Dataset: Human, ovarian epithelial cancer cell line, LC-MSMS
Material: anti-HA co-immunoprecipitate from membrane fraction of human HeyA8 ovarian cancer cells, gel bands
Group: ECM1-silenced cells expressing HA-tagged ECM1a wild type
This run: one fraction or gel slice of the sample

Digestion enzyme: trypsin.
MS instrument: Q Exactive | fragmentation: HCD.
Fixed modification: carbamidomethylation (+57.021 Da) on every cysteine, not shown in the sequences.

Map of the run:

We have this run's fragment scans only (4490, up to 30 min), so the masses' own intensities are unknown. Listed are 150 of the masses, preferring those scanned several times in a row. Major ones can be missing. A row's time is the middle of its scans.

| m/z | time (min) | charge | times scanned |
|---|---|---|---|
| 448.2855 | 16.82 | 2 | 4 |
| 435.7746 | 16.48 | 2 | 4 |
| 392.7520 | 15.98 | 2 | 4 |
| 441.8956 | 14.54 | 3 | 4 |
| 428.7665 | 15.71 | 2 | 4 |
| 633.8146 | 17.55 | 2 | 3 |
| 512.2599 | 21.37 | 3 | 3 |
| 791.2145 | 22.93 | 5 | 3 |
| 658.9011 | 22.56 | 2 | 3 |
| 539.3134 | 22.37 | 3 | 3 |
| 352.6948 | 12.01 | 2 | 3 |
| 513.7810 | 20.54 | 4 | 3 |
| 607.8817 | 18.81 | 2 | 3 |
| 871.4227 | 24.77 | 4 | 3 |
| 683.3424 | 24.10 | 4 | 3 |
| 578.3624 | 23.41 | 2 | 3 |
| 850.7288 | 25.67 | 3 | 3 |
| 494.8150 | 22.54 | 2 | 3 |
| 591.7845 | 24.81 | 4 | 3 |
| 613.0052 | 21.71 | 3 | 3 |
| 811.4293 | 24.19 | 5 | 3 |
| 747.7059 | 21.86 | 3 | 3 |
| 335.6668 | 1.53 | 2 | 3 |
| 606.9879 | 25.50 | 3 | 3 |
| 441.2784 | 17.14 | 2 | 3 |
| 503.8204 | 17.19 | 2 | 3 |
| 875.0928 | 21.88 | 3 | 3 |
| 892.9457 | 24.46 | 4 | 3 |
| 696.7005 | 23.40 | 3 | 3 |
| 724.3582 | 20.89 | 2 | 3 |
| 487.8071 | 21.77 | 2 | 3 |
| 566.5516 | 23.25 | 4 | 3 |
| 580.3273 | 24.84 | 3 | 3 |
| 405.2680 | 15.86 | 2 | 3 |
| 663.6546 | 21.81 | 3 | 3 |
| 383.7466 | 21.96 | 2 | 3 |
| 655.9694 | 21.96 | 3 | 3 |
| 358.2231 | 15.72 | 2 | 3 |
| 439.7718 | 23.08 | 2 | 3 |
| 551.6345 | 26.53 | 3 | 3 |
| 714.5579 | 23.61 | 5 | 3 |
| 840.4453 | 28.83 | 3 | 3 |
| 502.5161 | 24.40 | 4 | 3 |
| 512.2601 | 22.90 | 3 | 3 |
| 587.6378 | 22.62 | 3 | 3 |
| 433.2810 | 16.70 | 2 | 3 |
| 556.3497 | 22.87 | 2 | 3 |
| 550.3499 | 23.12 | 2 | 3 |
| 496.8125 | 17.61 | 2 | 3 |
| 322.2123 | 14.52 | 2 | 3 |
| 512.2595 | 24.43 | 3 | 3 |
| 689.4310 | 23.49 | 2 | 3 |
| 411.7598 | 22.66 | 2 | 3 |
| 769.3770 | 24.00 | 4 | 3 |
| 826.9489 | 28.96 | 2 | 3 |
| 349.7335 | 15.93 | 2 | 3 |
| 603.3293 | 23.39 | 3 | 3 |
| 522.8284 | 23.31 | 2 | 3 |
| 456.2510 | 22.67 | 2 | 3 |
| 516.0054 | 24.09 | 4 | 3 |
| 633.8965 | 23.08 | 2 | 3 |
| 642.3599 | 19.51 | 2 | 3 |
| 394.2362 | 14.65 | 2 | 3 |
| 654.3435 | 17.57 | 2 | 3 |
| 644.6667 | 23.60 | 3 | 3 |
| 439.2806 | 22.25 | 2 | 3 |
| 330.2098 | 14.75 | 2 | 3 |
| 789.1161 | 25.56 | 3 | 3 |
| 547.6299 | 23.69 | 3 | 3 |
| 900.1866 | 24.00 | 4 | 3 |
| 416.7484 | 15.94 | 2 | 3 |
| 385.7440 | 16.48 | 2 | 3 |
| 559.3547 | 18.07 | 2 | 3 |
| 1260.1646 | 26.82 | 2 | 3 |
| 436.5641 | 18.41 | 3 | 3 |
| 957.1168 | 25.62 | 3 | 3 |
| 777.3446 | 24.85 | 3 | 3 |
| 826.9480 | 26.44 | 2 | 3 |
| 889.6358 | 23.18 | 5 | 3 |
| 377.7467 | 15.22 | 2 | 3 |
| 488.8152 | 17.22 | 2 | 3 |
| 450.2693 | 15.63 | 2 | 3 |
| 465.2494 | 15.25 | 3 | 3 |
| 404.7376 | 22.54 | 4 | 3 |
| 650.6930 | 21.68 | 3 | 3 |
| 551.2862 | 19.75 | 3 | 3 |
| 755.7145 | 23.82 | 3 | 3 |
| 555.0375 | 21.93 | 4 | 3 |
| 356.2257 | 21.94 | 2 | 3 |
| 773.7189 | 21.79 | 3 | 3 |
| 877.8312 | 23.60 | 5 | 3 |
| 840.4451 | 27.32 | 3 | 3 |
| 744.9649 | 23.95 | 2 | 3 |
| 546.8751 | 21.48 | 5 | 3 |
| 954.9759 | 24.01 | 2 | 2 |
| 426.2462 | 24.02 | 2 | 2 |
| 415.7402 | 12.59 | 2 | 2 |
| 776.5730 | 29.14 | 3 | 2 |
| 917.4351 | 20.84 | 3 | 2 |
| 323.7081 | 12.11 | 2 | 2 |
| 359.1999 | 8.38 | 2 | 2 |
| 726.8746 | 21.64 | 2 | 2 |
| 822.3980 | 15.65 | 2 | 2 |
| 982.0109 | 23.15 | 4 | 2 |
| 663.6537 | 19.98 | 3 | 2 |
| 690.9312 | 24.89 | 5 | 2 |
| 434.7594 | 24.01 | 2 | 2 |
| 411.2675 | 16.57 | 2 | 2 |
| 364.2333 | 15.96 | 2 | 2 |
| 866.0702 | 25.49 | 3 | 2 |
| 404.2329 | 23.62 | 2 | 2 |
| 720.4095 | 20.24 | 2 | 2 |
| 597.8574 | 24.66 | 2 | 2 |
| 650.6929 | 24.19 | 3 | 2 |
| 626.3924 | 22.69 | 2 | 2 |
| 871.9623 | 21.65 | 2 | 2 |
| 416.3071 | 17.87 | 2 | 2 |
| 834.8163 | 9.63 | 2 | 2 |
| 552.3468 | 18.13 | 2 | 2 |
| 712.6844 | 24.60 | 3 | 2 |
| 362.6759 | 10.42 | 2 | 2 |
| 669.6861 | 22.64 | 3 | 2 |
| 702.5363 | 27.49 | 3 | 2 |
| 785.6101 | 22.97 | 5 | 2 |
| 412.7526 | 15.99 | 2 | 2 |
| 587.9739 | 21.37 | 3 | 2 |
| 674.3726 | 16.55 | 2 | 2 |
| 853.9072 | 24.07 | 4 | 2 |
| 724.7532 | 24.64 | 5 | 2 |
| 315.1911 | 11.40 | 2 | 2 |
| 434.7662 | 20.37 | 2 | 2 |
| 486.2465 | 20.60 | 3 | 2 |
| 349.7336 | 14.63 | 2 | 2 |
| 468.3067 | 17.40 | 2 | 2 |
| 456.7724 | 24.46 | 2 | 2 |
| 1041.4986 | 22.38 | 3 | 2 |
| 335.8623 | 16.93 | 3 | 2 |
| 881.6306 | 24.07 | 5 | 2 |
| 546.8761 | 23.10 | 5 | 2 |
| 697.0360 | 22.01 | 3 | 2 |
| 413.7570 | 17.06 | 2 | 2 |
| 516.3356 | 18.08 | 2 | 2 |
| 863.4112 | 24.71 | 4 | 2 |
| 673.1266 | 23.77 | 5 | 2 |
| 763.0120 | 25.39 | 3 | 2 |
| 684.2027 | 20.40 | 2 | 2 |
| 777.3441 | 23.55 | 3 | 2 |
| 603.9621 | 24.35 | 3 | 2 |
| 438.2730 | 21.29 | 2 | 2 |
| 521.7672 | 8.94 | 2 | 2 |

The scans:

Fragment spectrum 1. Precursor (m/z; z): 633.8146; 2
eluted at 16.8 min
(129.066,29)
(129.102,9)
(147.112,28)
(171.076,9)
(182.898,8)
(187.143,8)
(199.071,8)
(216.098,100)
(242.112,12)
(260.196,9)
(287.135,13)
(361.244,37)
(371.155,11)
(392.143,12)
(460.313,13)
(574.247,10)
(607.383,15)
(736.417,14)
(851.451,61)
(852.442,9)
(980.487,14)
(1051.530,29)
Proposed peptide: TNAEN[+0.9840]EFVTIK
Confidence in the match: near certain, 99%
Source protein: Keratin, type II cytoskeletal 1 (KRT1, P04264) (or a close relative), a common contaminant
Marked peaks: y1-18 129.102, y1 147.112, b2-17 199.071, b2 216.098, y2 260.196, b3 287.135, y3 361.244, internal N[+0.9840]EF 392.143, y4 460.313, y5 607.383, y6 736.417, y7 851.451, y8 980.487, y9 1051.530

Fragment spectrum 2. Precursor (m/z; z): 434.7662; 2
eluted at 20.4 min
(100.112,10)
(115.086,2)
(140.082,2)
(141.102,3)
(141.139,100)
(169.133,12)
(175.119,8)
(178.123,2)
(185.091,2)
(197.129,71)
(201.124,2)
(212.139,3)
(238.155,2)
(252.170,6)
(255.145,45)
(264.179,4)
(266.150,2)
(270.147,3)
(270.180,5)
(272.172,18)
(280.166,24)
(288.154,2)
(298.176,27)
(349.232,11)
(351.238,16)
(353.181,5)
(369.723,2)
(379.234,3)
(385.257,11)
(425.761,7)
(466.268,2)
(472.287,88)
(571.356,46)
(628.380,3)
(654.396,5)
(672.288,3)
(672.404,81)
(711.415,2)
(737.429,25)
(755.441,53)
Proposed peptide: LSPVISPR
Confidence in the match: very likely, 90%
Close rivals: LSPVSIPR, long shot, 10%
Two adjacent residues could be the other way round.
Source protein: Isoform 5 of 3',5'-cyclic-AMP phosphodiesterase 4D (PDE4D, Q08499-6) (or a close relative)
Marked peaks for the first candidate: internal PV-28 169.133, y1 175.119, internal SP 185.091, internal PV 197.129, b2 201.124, y2-17 255.145, a3 270.180, y2 272.172, b3-18 280.166, b3 298.176, b4-18 379.234, p-18^2 425.761, y4 472.287, y5 571.356, y7-18 737.429, y7 755.441

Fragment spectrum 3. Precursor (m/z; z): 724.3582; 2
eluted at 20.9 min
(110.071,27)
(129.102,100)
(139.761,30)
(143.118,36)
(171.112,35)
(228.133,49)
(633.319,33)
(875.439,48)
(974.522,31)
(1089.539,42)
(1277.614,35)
Proposed peptide: VAGMDVELTVEER
Confidence in the match: near certain, 99%
Source protein: 14-3-3 protein epsilon (YWHAE, P62258)
Marked peaks: a2 143.118, b2 171.112, b3 228.133, y5 633.319, y7 875.439, y9 1089.539

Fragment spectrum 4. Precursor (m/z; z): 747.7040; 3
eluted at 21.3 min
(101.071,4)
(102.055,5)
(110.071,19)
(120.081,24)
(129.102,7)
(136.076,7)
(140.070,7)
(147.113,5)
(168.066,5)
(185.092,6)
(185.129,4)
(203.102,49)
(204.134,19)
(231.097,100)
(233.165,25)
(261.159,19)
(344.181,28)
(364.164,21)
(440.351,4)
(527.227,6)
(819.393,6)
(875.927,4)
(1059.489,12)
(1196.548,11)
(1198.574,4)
Proposed peptide: TELFIAAEGIHTGQFVYCGK
Confidence in the match: near certain, 99%
Source protein: Large ribosomal subunit protein uL2 (RPL8, P62917)
Marked peaks: immonium Q 101.071, immonium E 102.055, immonium H 110.071, immonium F 120.081, y1-18 129.102, immonium Y 136.076, y1 147.113, internal IA 185.129, a2 203.102, y2 204.134, b2 231.097, internal LF-28 233.165, internal LF 261.159, b3 344.181, y3 364.164, y4 527.227, y15^2 819.393, y16^2 875.927, y9 1059.489, y10 1196.548

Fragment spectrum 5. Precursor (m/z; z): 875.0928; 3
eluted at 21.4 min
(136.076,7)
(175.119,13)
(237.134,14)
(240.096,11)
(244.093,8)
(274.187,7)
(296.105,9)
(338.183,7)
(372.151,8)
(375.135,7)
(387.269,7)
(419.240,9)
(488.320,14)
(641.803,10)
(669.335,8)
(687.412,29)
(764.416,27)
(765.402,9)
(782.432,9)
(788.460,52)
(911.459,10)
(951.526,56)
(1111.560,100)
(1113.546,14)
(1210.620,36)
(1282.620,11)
Proposed peptide: VHTVMTLEQQDMVCYTAQTLVR
Confidence in the match: near certain, 99%
Source protein: Interleukin enhancer-binding factor 2 (ILF2, Q12905)
Marked peaks: immonium Y 136.076, y1 175.119, b2 237.134, internal QD 244.093, y2 274.187, b3 338.183, internal QQD 372.151, internal QDM 375.135, y3 387.269, b4-18 419.240, y4 488.320, b11^2 641.803, b6 669.335, y6 687.412, b7-18 764.416, b7 782.432, y7 788.460, b8 911.459, y8 951.526, y9 1111.560, y10 1210.620, b11 1282.620

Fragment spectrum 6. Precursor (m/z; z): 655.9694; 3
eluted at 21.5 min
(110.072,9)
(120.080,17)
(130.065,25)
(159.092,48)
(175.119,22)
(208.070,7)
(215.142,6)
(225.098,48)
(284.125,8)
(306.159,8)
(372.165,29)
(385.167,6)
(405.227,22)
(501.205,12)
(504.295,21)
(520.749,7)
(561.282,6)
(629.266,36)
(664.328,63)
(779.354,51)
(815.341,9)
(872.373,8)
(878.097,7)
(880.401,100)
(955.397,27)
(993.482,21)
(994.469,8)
Proposed peptide: SHFEQWGTLTDCVVMR
Confidence in the match: near certain, 99%
Source protein: Heterogeneous nuclear ribonucleoprotein A1 (HNRNPA1, P09651) (or a close relative)
Marked peaks: immonium H 110.072, immonium F 120.080, immonium W 159.092, y1 175.119, b2 225.098, y2 306.159, b3 372.165, y3 405.227, b4 501.205, y4 504.295, b5 629.266, y5 664.328, y6 779.354, b6 815.341, b7 872.373, y7 880.401, b8-18 955.397, y8 993.482

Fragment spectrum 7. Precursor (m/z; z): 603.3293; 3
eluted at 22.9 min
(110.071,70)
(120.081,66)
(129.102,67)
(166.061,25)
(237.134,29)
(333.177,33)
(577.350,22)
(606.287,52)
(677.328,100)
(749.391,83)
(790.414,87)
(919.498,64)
Proposed peptide: VAHALAEGLGVIACIGEK
Confidence in the match: very likely, 90%
Source protein: Triosephosphate isomerase (TPI1, P60174)
Marked peaks: immonium H 110.071, y1-18 129.102, y3 333.177, y5 606.287, y6 677.328, b8 749.391, y7 790.414, b10 919.498

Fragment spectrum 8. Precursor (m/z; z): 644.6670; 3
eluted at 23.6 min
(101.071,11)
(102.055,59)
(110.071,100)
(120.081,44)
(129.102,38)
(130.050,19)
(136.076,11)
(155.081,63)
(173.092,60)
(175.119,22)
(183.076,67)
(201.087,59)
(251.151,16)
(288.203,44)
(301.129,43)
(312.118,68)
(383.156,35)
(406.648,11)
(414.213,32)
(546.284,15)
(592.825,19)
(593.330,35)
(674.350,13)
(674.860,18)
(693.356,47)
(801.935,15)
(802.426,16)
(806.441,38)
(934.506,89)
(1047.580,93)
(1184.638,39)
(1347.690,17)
Proposed peptide: EAEAAIYHLQLFEELR
Confidence in the match: near certain, 99%
Source protein: Pyruvate kinase PKM (PKM, P14618)
Marked peaks: immonium Q 101.071, a1 102.055, immonium H 110.071, immonium F 120.081, immonium Y 136.076, a2 173.092, y1 175.119, b2-18 183.076, b2 201.087, internal HL 251.151, y2 288.203, internal YH 301.129, b3-18 312.118, b4-18 383.156, internal IYH 414.213, y4 546.284, y9^2 592.825, y10^2 674.350, y5 693.356, y13^2 801.935, y6 806.441, y7 934.506, y8 1047.580, y9 1184.638, y10 1347.690

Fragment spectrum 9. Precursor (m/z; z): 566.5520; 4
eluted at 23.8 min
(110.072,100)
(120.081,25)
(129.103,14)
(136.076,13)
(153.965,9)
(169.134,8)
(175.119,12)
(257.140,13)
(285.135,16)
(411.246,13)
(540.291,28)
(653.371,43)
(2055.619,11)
Proposed peptide: HFVDSHHQKPVNAIIEHVR
Confidence in the match: very likely, 90%
Source protein: Staphylococcal nuclease domain-containing protein 1 (SND1, Q7KZF4)
Marked peaks: immonium H 110.072, immonium F 120.081, y1 175.119, a2 257.140, b2 285.135, y3 411.246, y4 540.291, y5 653.371

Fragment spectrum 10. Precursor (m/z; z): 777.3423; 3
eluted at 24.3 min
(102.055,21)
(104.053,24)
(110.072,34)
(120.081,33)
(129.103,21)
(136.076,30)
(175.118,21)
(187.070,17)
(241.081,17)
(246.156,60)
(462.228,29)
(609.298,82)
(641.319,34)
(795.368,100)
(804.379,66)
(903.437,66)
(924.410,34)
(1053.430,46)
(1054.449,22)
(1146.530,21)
Proposed peptide: AFVHWYVGEGMEEGEFSEAR
Confidence in the match: near certain, 99%
Source protein: Tubulin alpha-1A chain (TUBA1A, Q71U36) (or a close relative)
Marked peaks: immonium E 102.055, immonium M 104.053, immonium H 110.072, immonium F 120.081, immonium Y 136.076, y1 175.118, internal GE 187.070, y2 246.156, y4 462.228, y5 609.298, b5 641.319, y7 795.368, b6 804.379, b7 903.437, y8 924.410, y9 1053.430, b10 1146.530

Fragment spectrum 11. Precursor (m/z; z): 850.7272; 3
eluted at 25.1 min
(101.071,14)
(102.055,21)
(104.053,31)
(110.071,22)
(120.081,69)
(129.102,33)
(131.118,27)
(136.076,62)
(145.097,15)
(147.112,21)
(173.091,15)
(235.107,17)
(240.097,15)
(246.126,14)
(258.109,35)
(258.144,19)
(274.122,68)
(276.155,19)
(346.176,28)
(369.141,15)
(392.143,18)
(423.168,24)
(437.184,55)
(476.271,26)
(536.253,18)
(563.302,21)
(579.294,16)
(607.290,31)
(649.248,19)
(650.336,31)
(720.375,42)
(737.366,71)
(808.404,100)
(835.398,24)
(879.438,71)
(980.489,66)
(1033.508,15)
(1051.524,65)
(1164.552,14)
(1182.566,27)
Proposed peptide: LCYVALDFEQEMATAASSSSLEK
Confidence in the match: near certain, 99%
Source protein: Actin, cytoplasmic 2 (ACTG1, P63261) (or a close relative)
Marked peaks: immonium Q 101.071, immonium E 102.055, immonium M 104.053, immonium F 120.081, y1-18 129.102, immonium Y 136.076, internal AT-28 145.097, y1 147.112, internal AT 173.091, internal EQ-18 240.097, a2 246.126, internal EQ 258.109, y2-18 258.144, b2 274.122, y2 276.155, internal DFE 392.143, internal CYV 423.168, b3 437.184, y4 476.271, b4 536.253, y5 563.302, a5 579.294, b5 607.290, y6 650.336, b6 720.375, y7 737.366, y8 808.404, b7 835.398, y9 879.438, y10 980.489, y11-18 1033.508, y11 1051.524, y12-18 1164.552, y12 1182.566

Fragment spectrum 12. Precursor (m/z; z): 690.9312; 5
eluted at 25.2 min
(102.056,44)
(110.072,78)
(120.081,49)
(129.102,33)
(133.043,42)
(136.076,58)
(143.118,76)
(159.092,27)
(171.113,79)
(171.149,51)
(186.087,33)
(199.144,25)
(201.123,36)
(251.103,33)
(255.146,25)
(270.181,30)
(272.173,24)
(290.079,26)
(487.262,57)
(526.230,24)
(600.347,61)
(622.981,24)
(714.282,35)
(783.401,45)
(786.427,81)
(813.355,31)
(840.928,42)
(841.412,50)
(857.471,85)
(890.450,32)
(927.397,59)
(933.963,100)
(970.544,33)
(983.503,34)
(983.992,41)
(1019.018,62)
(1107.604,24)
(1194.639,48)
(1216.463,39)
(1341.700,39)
Proposed peptide: ANEFHDVNCEVVAVSVDSHFSHLAWINTPR
Confidence in the match: near certain, 99%
Source protein: Thioredoxin-dependent peroxide reductase, mitochondrial (PRDX3, P30048)
Marked peaks: immonium E 102.056, immonium H 110.072, immonium F 120.081, immonium C(cam) 133.043, internal VA-28 143.118, immonium W 159.092, internal VA 171.113, internal VV-28 171.149, b2 186.087, internal VV 199.144, y2-17 255.146, internal VVA 270.181, y2 272.173, internal CE 290.079, y4 487.262, y5 600.347, y16^3 622.981, b6 714.282, y13^2 783.401, y6 786.427, b7 813.355, y14^2 840.928, y7 857.471, y15^2 890.450, b8 927.397, y16^2 933.963, y8 970.544, y17^2 983.503, y18^2 1019.018, y9 1107.604, y10 1194.639, b10 1216.463, y11 1341.700

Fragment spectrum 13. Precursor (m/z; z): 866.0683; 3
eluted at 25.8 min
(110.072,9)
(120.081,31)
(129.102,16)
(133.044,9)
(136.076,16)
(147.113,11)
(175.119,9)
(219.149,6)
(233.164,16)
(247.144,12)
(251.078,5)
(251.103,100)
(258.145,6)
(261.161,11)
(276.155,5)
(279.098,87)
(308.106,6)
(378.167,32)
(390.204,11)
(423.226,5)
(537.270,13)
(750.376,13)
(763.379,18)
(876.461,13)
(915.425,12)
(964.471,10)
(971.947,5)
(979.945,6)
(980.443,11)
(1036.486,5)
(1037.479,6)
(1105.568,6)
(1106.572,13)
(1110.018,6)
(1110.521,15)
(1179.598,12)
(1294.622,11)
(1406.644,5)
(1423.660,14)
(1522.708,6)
Proposed peptide: DYVFIEFCVEDSKDVNVNFEK
Confidence in the match: near certain, 99%
Source protein: Prostaglandin E synthase 3 (PTGES3, Q15185)
Marked peaks: immonium F 120.081, y1-18 129.102, immonium C(cam) 133.044, immonium Y 136.076, y1 147.113, internal VF-28 219.149, internal FI-28 233.164, internal VF 247.144, a2 251.103, y2-18 258.145, internal FI 261.161, y2 276.155, b2 279.098, internal FC 308.106, b3 378.167, internal FIE 390.204, y3 423.226, y4 537.270, y6 750.376, y15^2 915.425, y8 964.471, y16^2 979.945, y16^2 13C 980.443, y17^2 1036.486, y18^2 1110.018, y18^2 13C 1110.521, y10 1179.598, y11 1294.622, y12-17 1406.644, y12 1423.660

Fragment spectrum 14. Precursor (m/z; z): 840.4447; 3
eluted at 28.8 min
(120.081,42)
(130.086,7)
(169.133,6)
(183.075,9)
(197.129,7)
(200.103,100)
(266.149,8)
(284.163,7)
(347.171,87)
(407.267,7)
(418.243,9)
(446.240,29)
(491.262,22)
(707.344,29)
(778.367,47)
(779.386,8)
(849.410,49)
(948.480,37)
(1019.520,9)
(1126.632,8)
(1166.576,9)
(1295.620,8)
Proposed peptide: AQFVPLPVSVSVEFAVAATDCIAK
Confidence in the match: very likely, 90%
Source protein: Alpha-2-HS-glycoprotein (AHSG, P12763, Bos taurus), a common contaminant
Marked peaks: immonium F 120.081, y1-17 130.086, internal VP-28 169.133, b2-17 183.075, internal VP 197.129, b2 200.103, b3 347.171, internal VPLP 407.267, a4 418.243, b4 446.240, y4 491.262, y6 707.344, y7 778.367, y8 849.410, y9 948.480, y10 1019.520, y11 1166.576, y12 1295.620

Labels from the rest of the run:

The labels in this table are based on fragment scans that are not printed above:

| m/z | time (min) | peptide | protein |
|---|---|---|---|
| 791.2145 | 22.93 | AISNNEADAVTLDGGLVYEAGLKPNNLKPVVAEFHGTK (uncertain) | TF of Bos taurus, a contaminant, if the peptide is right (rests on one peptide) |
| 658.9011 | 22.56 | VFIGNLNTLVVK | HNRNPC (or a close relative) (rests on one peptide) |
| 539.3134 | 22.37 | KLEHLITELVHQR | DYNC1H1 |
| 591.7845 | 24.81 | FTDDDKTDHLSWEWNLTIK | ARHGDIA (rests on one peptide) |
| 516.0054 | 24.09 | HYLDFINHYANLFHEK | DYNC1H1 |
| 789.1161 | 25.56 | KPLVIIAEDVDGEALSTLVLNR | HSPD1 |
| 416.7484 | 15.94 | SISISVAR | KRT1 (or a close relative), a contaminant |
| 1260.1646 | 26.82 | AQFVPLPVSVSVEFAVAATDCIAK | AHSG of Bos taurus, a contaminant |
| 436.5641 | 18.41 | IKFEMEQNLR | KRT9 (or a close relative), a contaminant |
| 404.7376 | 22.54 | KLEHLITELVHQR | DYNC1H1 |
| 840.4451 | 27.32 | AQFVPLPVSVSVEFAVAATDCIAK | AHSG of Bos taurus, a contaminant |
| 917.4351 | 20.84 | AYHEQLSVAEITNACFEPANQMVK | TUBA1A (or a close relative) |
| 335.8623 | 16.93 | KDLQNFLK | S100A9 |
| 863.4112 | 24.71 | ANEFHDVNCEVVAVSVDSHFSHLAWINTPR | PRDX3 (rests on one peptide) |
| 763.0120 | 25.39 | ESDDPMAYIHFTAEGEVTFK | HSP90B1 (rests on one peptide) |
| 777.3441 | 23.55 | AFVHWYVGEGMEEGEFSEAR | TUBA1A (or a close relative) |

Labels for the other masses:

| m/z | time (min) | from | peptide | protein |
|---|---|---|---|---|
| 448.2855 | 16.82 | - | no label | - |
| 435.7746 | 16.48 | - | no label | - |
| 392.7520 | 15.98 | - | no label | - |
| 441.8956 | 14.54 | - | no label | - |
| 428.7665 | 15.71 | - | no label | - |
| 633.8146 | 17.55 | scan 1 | TNAEN[+0.9840]EFVTIK | KRT1 (or a close relative), a contaminant |
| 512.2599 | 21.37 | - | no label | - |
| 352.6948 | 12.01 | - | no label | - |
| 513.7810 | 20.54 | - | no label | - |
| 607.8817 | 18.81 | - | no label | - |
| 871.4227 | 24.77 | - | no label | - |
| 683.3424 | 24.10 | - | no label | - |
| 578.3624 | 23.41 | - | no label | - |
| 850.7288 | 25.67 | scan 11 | LCYVALDFEQEMATAASSSSLEK | ACTG1 (or a close relative) |
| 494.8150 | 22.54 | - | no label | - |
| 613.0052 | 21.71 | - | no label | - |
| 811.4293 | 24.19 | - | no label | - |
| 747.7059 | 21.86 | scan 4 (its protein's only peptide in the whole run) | TELFIAAEGIHTGQFVYCGK | RPL8 (rests on one peptide) |
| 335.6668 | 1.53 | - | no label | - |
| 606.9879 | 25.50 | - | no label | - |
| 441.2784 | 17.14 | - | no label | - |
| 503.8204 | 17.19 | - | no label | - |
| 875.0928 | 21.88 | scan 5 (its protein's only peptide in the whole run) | VHTVMTLEQQDMVCYTAQTLVR | ILF2 (rests on one peptide) |
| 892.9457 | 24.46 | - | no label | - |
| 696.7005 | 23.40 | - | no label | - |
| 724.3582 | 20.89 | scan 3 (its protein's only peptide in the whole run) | VAGMDVELTVEER | YWHAE (rests on one peptide) |
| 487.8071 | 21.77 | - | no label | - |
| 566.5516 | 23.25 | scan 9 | HFVDSHHQKPVNAIIEHVR | SND1 |
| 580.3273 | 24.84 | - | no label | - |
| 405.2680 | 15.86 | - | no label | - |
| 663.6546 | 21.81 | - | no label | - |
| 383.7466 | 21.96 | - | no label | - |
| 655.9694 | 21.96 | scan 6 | SHFEQWGTLTDCVVMR | HNRNPA1 (or a close relative) |
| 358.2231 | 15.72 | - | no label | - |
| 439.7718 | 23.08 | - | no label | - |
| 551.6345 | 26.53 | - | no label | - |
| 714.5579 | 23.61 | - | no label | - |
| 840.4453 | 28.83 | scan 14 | AQFVPLPVSVSVEFAVAATDCIAK | AHSG of Bos taurus, a contaminant |
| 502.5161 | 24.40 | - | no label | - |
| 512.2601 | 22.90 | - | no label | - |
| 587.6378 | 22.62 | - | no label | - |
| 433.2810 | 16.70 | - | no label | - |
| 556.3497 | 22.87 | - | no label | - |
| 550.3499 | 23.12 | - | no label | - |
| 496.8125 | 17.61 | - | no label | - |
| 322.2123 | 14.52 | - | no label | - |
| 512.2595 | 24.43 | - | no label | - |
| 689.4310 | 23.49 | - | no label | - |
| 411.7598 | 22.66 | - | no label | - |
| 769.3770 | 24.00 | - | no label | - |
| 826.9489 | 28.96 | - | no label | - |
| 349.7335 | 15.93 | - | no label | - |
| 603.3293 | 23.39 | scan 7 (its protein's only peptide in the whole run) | VAHALAEGLGVIACIGEK | TPI1 (rests on one peptide) |
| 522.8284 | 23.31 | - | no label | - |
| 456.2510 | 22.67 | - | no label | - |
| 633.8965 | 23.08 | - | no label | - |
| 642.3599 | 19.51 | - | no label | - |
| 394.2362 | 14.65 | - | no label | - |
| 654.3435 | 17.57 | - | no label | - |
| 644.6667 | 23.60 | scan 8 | EAEAAIYHLQLFEELR | PKM |
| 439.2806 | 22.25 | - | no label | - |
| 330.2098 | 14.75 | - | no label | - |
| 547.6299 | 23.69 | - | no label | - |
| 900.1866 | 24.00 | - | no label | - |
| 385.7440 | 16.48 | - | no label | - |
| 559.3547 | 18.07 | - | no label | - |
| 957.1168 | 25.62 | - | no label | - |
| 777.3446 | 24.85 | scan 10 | AFVHWYVGEGMEEGEFSEAR | TUBA1A (or a close relative) |
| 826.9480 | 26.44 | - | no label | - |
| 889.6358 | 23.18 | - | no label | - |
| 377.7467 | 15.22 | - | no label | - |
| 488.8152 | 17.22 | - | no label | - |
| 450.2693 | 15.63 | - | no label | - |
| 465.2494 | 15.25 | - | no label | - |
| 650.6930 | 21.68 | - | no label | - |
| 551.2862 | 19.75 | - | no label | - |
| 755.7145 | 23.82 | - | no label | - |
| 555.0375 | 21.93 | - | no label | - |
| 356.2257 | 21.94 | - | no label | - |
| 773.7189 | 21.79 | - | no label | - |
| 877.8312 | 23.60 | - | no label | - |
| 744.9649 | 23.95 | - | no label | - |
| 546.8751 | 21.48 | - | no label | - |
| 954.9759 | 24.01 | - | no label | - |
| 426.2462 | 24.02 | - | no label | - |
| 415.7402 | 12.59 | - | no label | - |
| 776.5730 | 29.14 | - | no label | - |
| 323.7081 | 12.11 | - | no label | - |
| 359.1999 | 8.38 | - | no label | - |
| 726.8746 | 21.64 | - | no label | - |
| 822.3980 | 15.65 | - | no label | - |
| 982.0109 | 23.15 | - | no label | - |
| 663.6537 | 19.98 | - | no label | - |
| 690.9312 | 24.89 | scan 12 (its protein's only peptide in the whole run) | ANEFHDVNCEVVAVSVDSHFSHLAWINTPR | PRDX3 (rests on one peptide) |
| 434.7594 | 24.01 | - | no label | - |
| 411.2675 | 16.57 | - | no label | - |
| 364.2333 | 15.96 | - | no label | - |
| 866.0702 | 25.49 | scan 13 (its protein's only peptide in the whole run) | DYVFIEFCVEDSKDVNVNFEK | PTGES3 (rests on one peptide) |
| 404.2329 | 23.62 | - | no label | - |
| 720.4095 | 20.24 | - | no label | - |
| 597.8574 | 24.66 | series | likely an ethoxylated polymer, one of a series with steps of C2H4O | - |
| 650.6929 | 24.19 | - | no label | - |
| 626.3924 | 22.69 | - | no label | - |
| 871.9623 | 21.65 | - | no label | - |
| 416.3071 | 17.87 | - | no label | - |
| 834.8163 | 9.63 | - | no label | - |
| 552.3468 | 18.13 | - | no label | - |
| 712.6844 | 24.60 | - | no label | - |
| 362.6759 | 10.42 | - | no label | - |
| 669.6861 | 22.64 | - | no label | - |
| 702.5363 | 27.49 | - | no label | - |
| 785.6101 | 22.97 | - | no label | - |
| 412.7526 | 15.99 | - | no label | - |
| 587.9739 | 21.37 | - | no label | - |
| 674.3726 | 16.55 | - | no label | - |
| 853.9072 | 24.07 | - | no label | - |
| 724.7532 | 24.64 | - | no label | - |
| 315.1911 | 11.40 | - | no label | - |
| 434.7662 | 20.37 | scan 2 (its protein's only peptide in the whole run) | LSPVISPR | PDE4D (or a close relative) (rests on one peptide) |
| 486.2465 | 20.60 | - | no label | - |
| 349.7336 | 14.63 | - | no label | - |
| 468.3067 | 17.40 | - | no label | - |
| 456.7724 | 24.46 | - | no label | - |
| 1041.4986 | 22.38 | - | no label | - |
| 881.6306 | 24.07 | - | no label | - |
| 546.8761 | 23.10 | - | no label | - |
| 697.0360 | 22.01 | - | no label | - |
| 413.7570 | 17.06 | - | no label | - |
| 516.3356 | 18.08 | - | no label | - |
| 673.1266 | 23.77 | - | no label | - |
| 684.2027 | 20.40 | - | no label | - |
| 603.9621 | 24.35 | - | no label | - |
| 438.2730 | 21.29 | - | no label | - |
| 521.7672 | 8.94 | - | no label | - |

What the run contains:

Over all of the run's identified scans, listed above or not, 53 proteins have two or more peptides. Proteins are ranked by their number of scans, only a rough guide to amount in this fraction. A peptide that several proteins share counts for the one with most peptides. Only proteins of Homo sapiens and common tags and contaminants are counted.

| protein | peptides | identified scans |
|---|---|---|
| Keratin, type II cytoskeletal 1 (KRT1, P04264), a common contaminant | 32 | 53 |
| Heat shock protein HSP 90-beta (HSP90AB1, P08238) | 5 | 39 |
| Elongation factor 1-alpha 1 (EEF1A1, P68104) (or a close relative) | 4 | 34 |
| Alpha-2-HS-glycoprotein (AHSG, P12763, Bos taurus), a common contaminant | 3 | 32 |
| Trypsin (P00761, Sus scrofa), a common contaminant | 12 | 31 |
| Keratin, type I cytoskeletal 9 (KRT9, P35527), a common contaminant | 19 | 28 |
| Albumin (ALB, P02769, Bos taurus), a common contaminant | 12 | 25 |
| Keratin, type I cytoskeletal 10 (KRT10, P13645), a common contaminant | 16 | 17 |
| 60 kDa heat shock protein, mitochondrial (HSPD1, P10809) | 9 | 16 |
| Glyceraldehyde-3-phosphate dehydrogenase (GAPDH, P04406) | 5 | 15 |
| Hornerin (HRNR, Q86YZ3), a common contaminant | 13 | 14 |
| Keratin, type II cytoskeletal 5 (KRT5, P13647), a common contaminant | 13 | 13 |
| Keratin, type I cytoskeletal 14 (KRT14, P02533), a common contaminant | 12 | 12 |
| Tubulin alpha-1A chain (TUBA1A, Q71U36) (or a close relative) | 3 | 12 |
| Keratin, type II cytoskeletal 2 epidermal (KRT2, P35908), a common contaminant | 10 | 10 |
| Keratin, type II cytoskeletal 6C (KRT6C, P48668) (or a close relative), a common contaminant | 9 | 10 |
| Cytoplasmic dynein 1 heavy chain 1 (DYNC1H1, Q14204) | 2 | 10 |
| Elongation factor 2 (EEF2, P13639) | 4 | 9 |
| Actin, cytoplasmic 2 (ACTG1, P63261) (or a close relative) | 4 | 8 |
| Heterogeneous nuclear ribonucleoprotein A1 (HNRNPA1, P09651) (or a close relative) | 3 | 8 |
| Alpha-enolase (ENO1, P06733) | 5 | 6 |
| Transketolase (TKT, P29401) | 4 | 6 |
| Vimentin (VIM, P08670) | 3 | 6 |
| Histone-binding protein RBBP4 (RBBP4, Q09028) | 2 | 6 |
| Staphylococcal nuclease domain-containing protein 1 (SND1, Q7KZF4) | 2 | 6 |
| Nucleophosmin (NPM1, P06748) | 2 | 6 |
| Desmoplakin (DSP, P15924) | 5 | 5 |
| Keratin, type I cytoskeletal 16 (KRT16, P08779), a common contaminant | 5 | 5 |
| Keratin, type I cytoskeletal 17 (KRT17, Q04695), a common contaminant | 5 | 5 |
| Pyruvate kinase PKM (PKM, P14618) | 2 | 5 |
| Dermcidin (DCD, P81605), a common contaminant | 4 | 4 |
| RNA-binding protein 8A (RBM8A, Q9Y5S9) | 3 | 4 |
| ATP-dependent RNA helicase A (DHX9, Q08211) | 3 | 3 |
| Heat shock cognate 71 kDa protein (HSPA8, P11142) | 3 | 3 |
| Protein S100-A9 (S100A9, P06702) | 3 | 3 |
| Thioredoxin (TXN, P10599) | 3 | 3 |
| Caspase-14 (CASP14, P31944), a common contaminant | 3 | 3 |
| Histone H2A type 1-A (H2AC1, Q96QV6) (or a close relative) | 2 | 3 |
| ATP synthase F(1) complex subunit beta, mitochondrial (ATP5F1B, P06576) | 2 | 2 |
| Tubulin beta-4B chain (TUBB4B, P68371) (or a close relative) | 2 | 2 |
| Histone H4 (H4C1, P62805) | 2 | 2 |
| Creatine kinase B-type (CKB, P12277) | 2 | 2 |
| Serpin B3 (SERPINB3, P29508) (or a close relative) | 2 | 2 |
| ADP/ATP translocase 2 (SLC25A5, P05141) | 2 | 2 |
| Trifunctional enzyme subunit alpha, mitochondrial (HADHA, P40939) | 2 | 2 |
| Keratin, type II cytoskeletal 6A (KRT6A, P02538), a common contaminant | 2 | 2 |
| Adenosine 5'-monophosphoramidase HINT1 (HINT1, P49773) | 2 | 2 |
| Nucleolin (NCL, P19338) | 2 | 2 |
| Protein S100-A7 (S100A7, P31151) | 2 | 2 |
| Protein S100-A8 (S100A8, P05109) | 2 | 2 |
| Fatty acid-binding protein 5 (FABP5, Q01469) | 2 | 2 |
| Endoplasmic reticulum chaperone BiP (HSPA5, P11021) | 2 | 2 |
| Alpha-2-macroglobulin (A2M, Q7SIH1, Bos taurus), a common contaminant | 2 | 2 |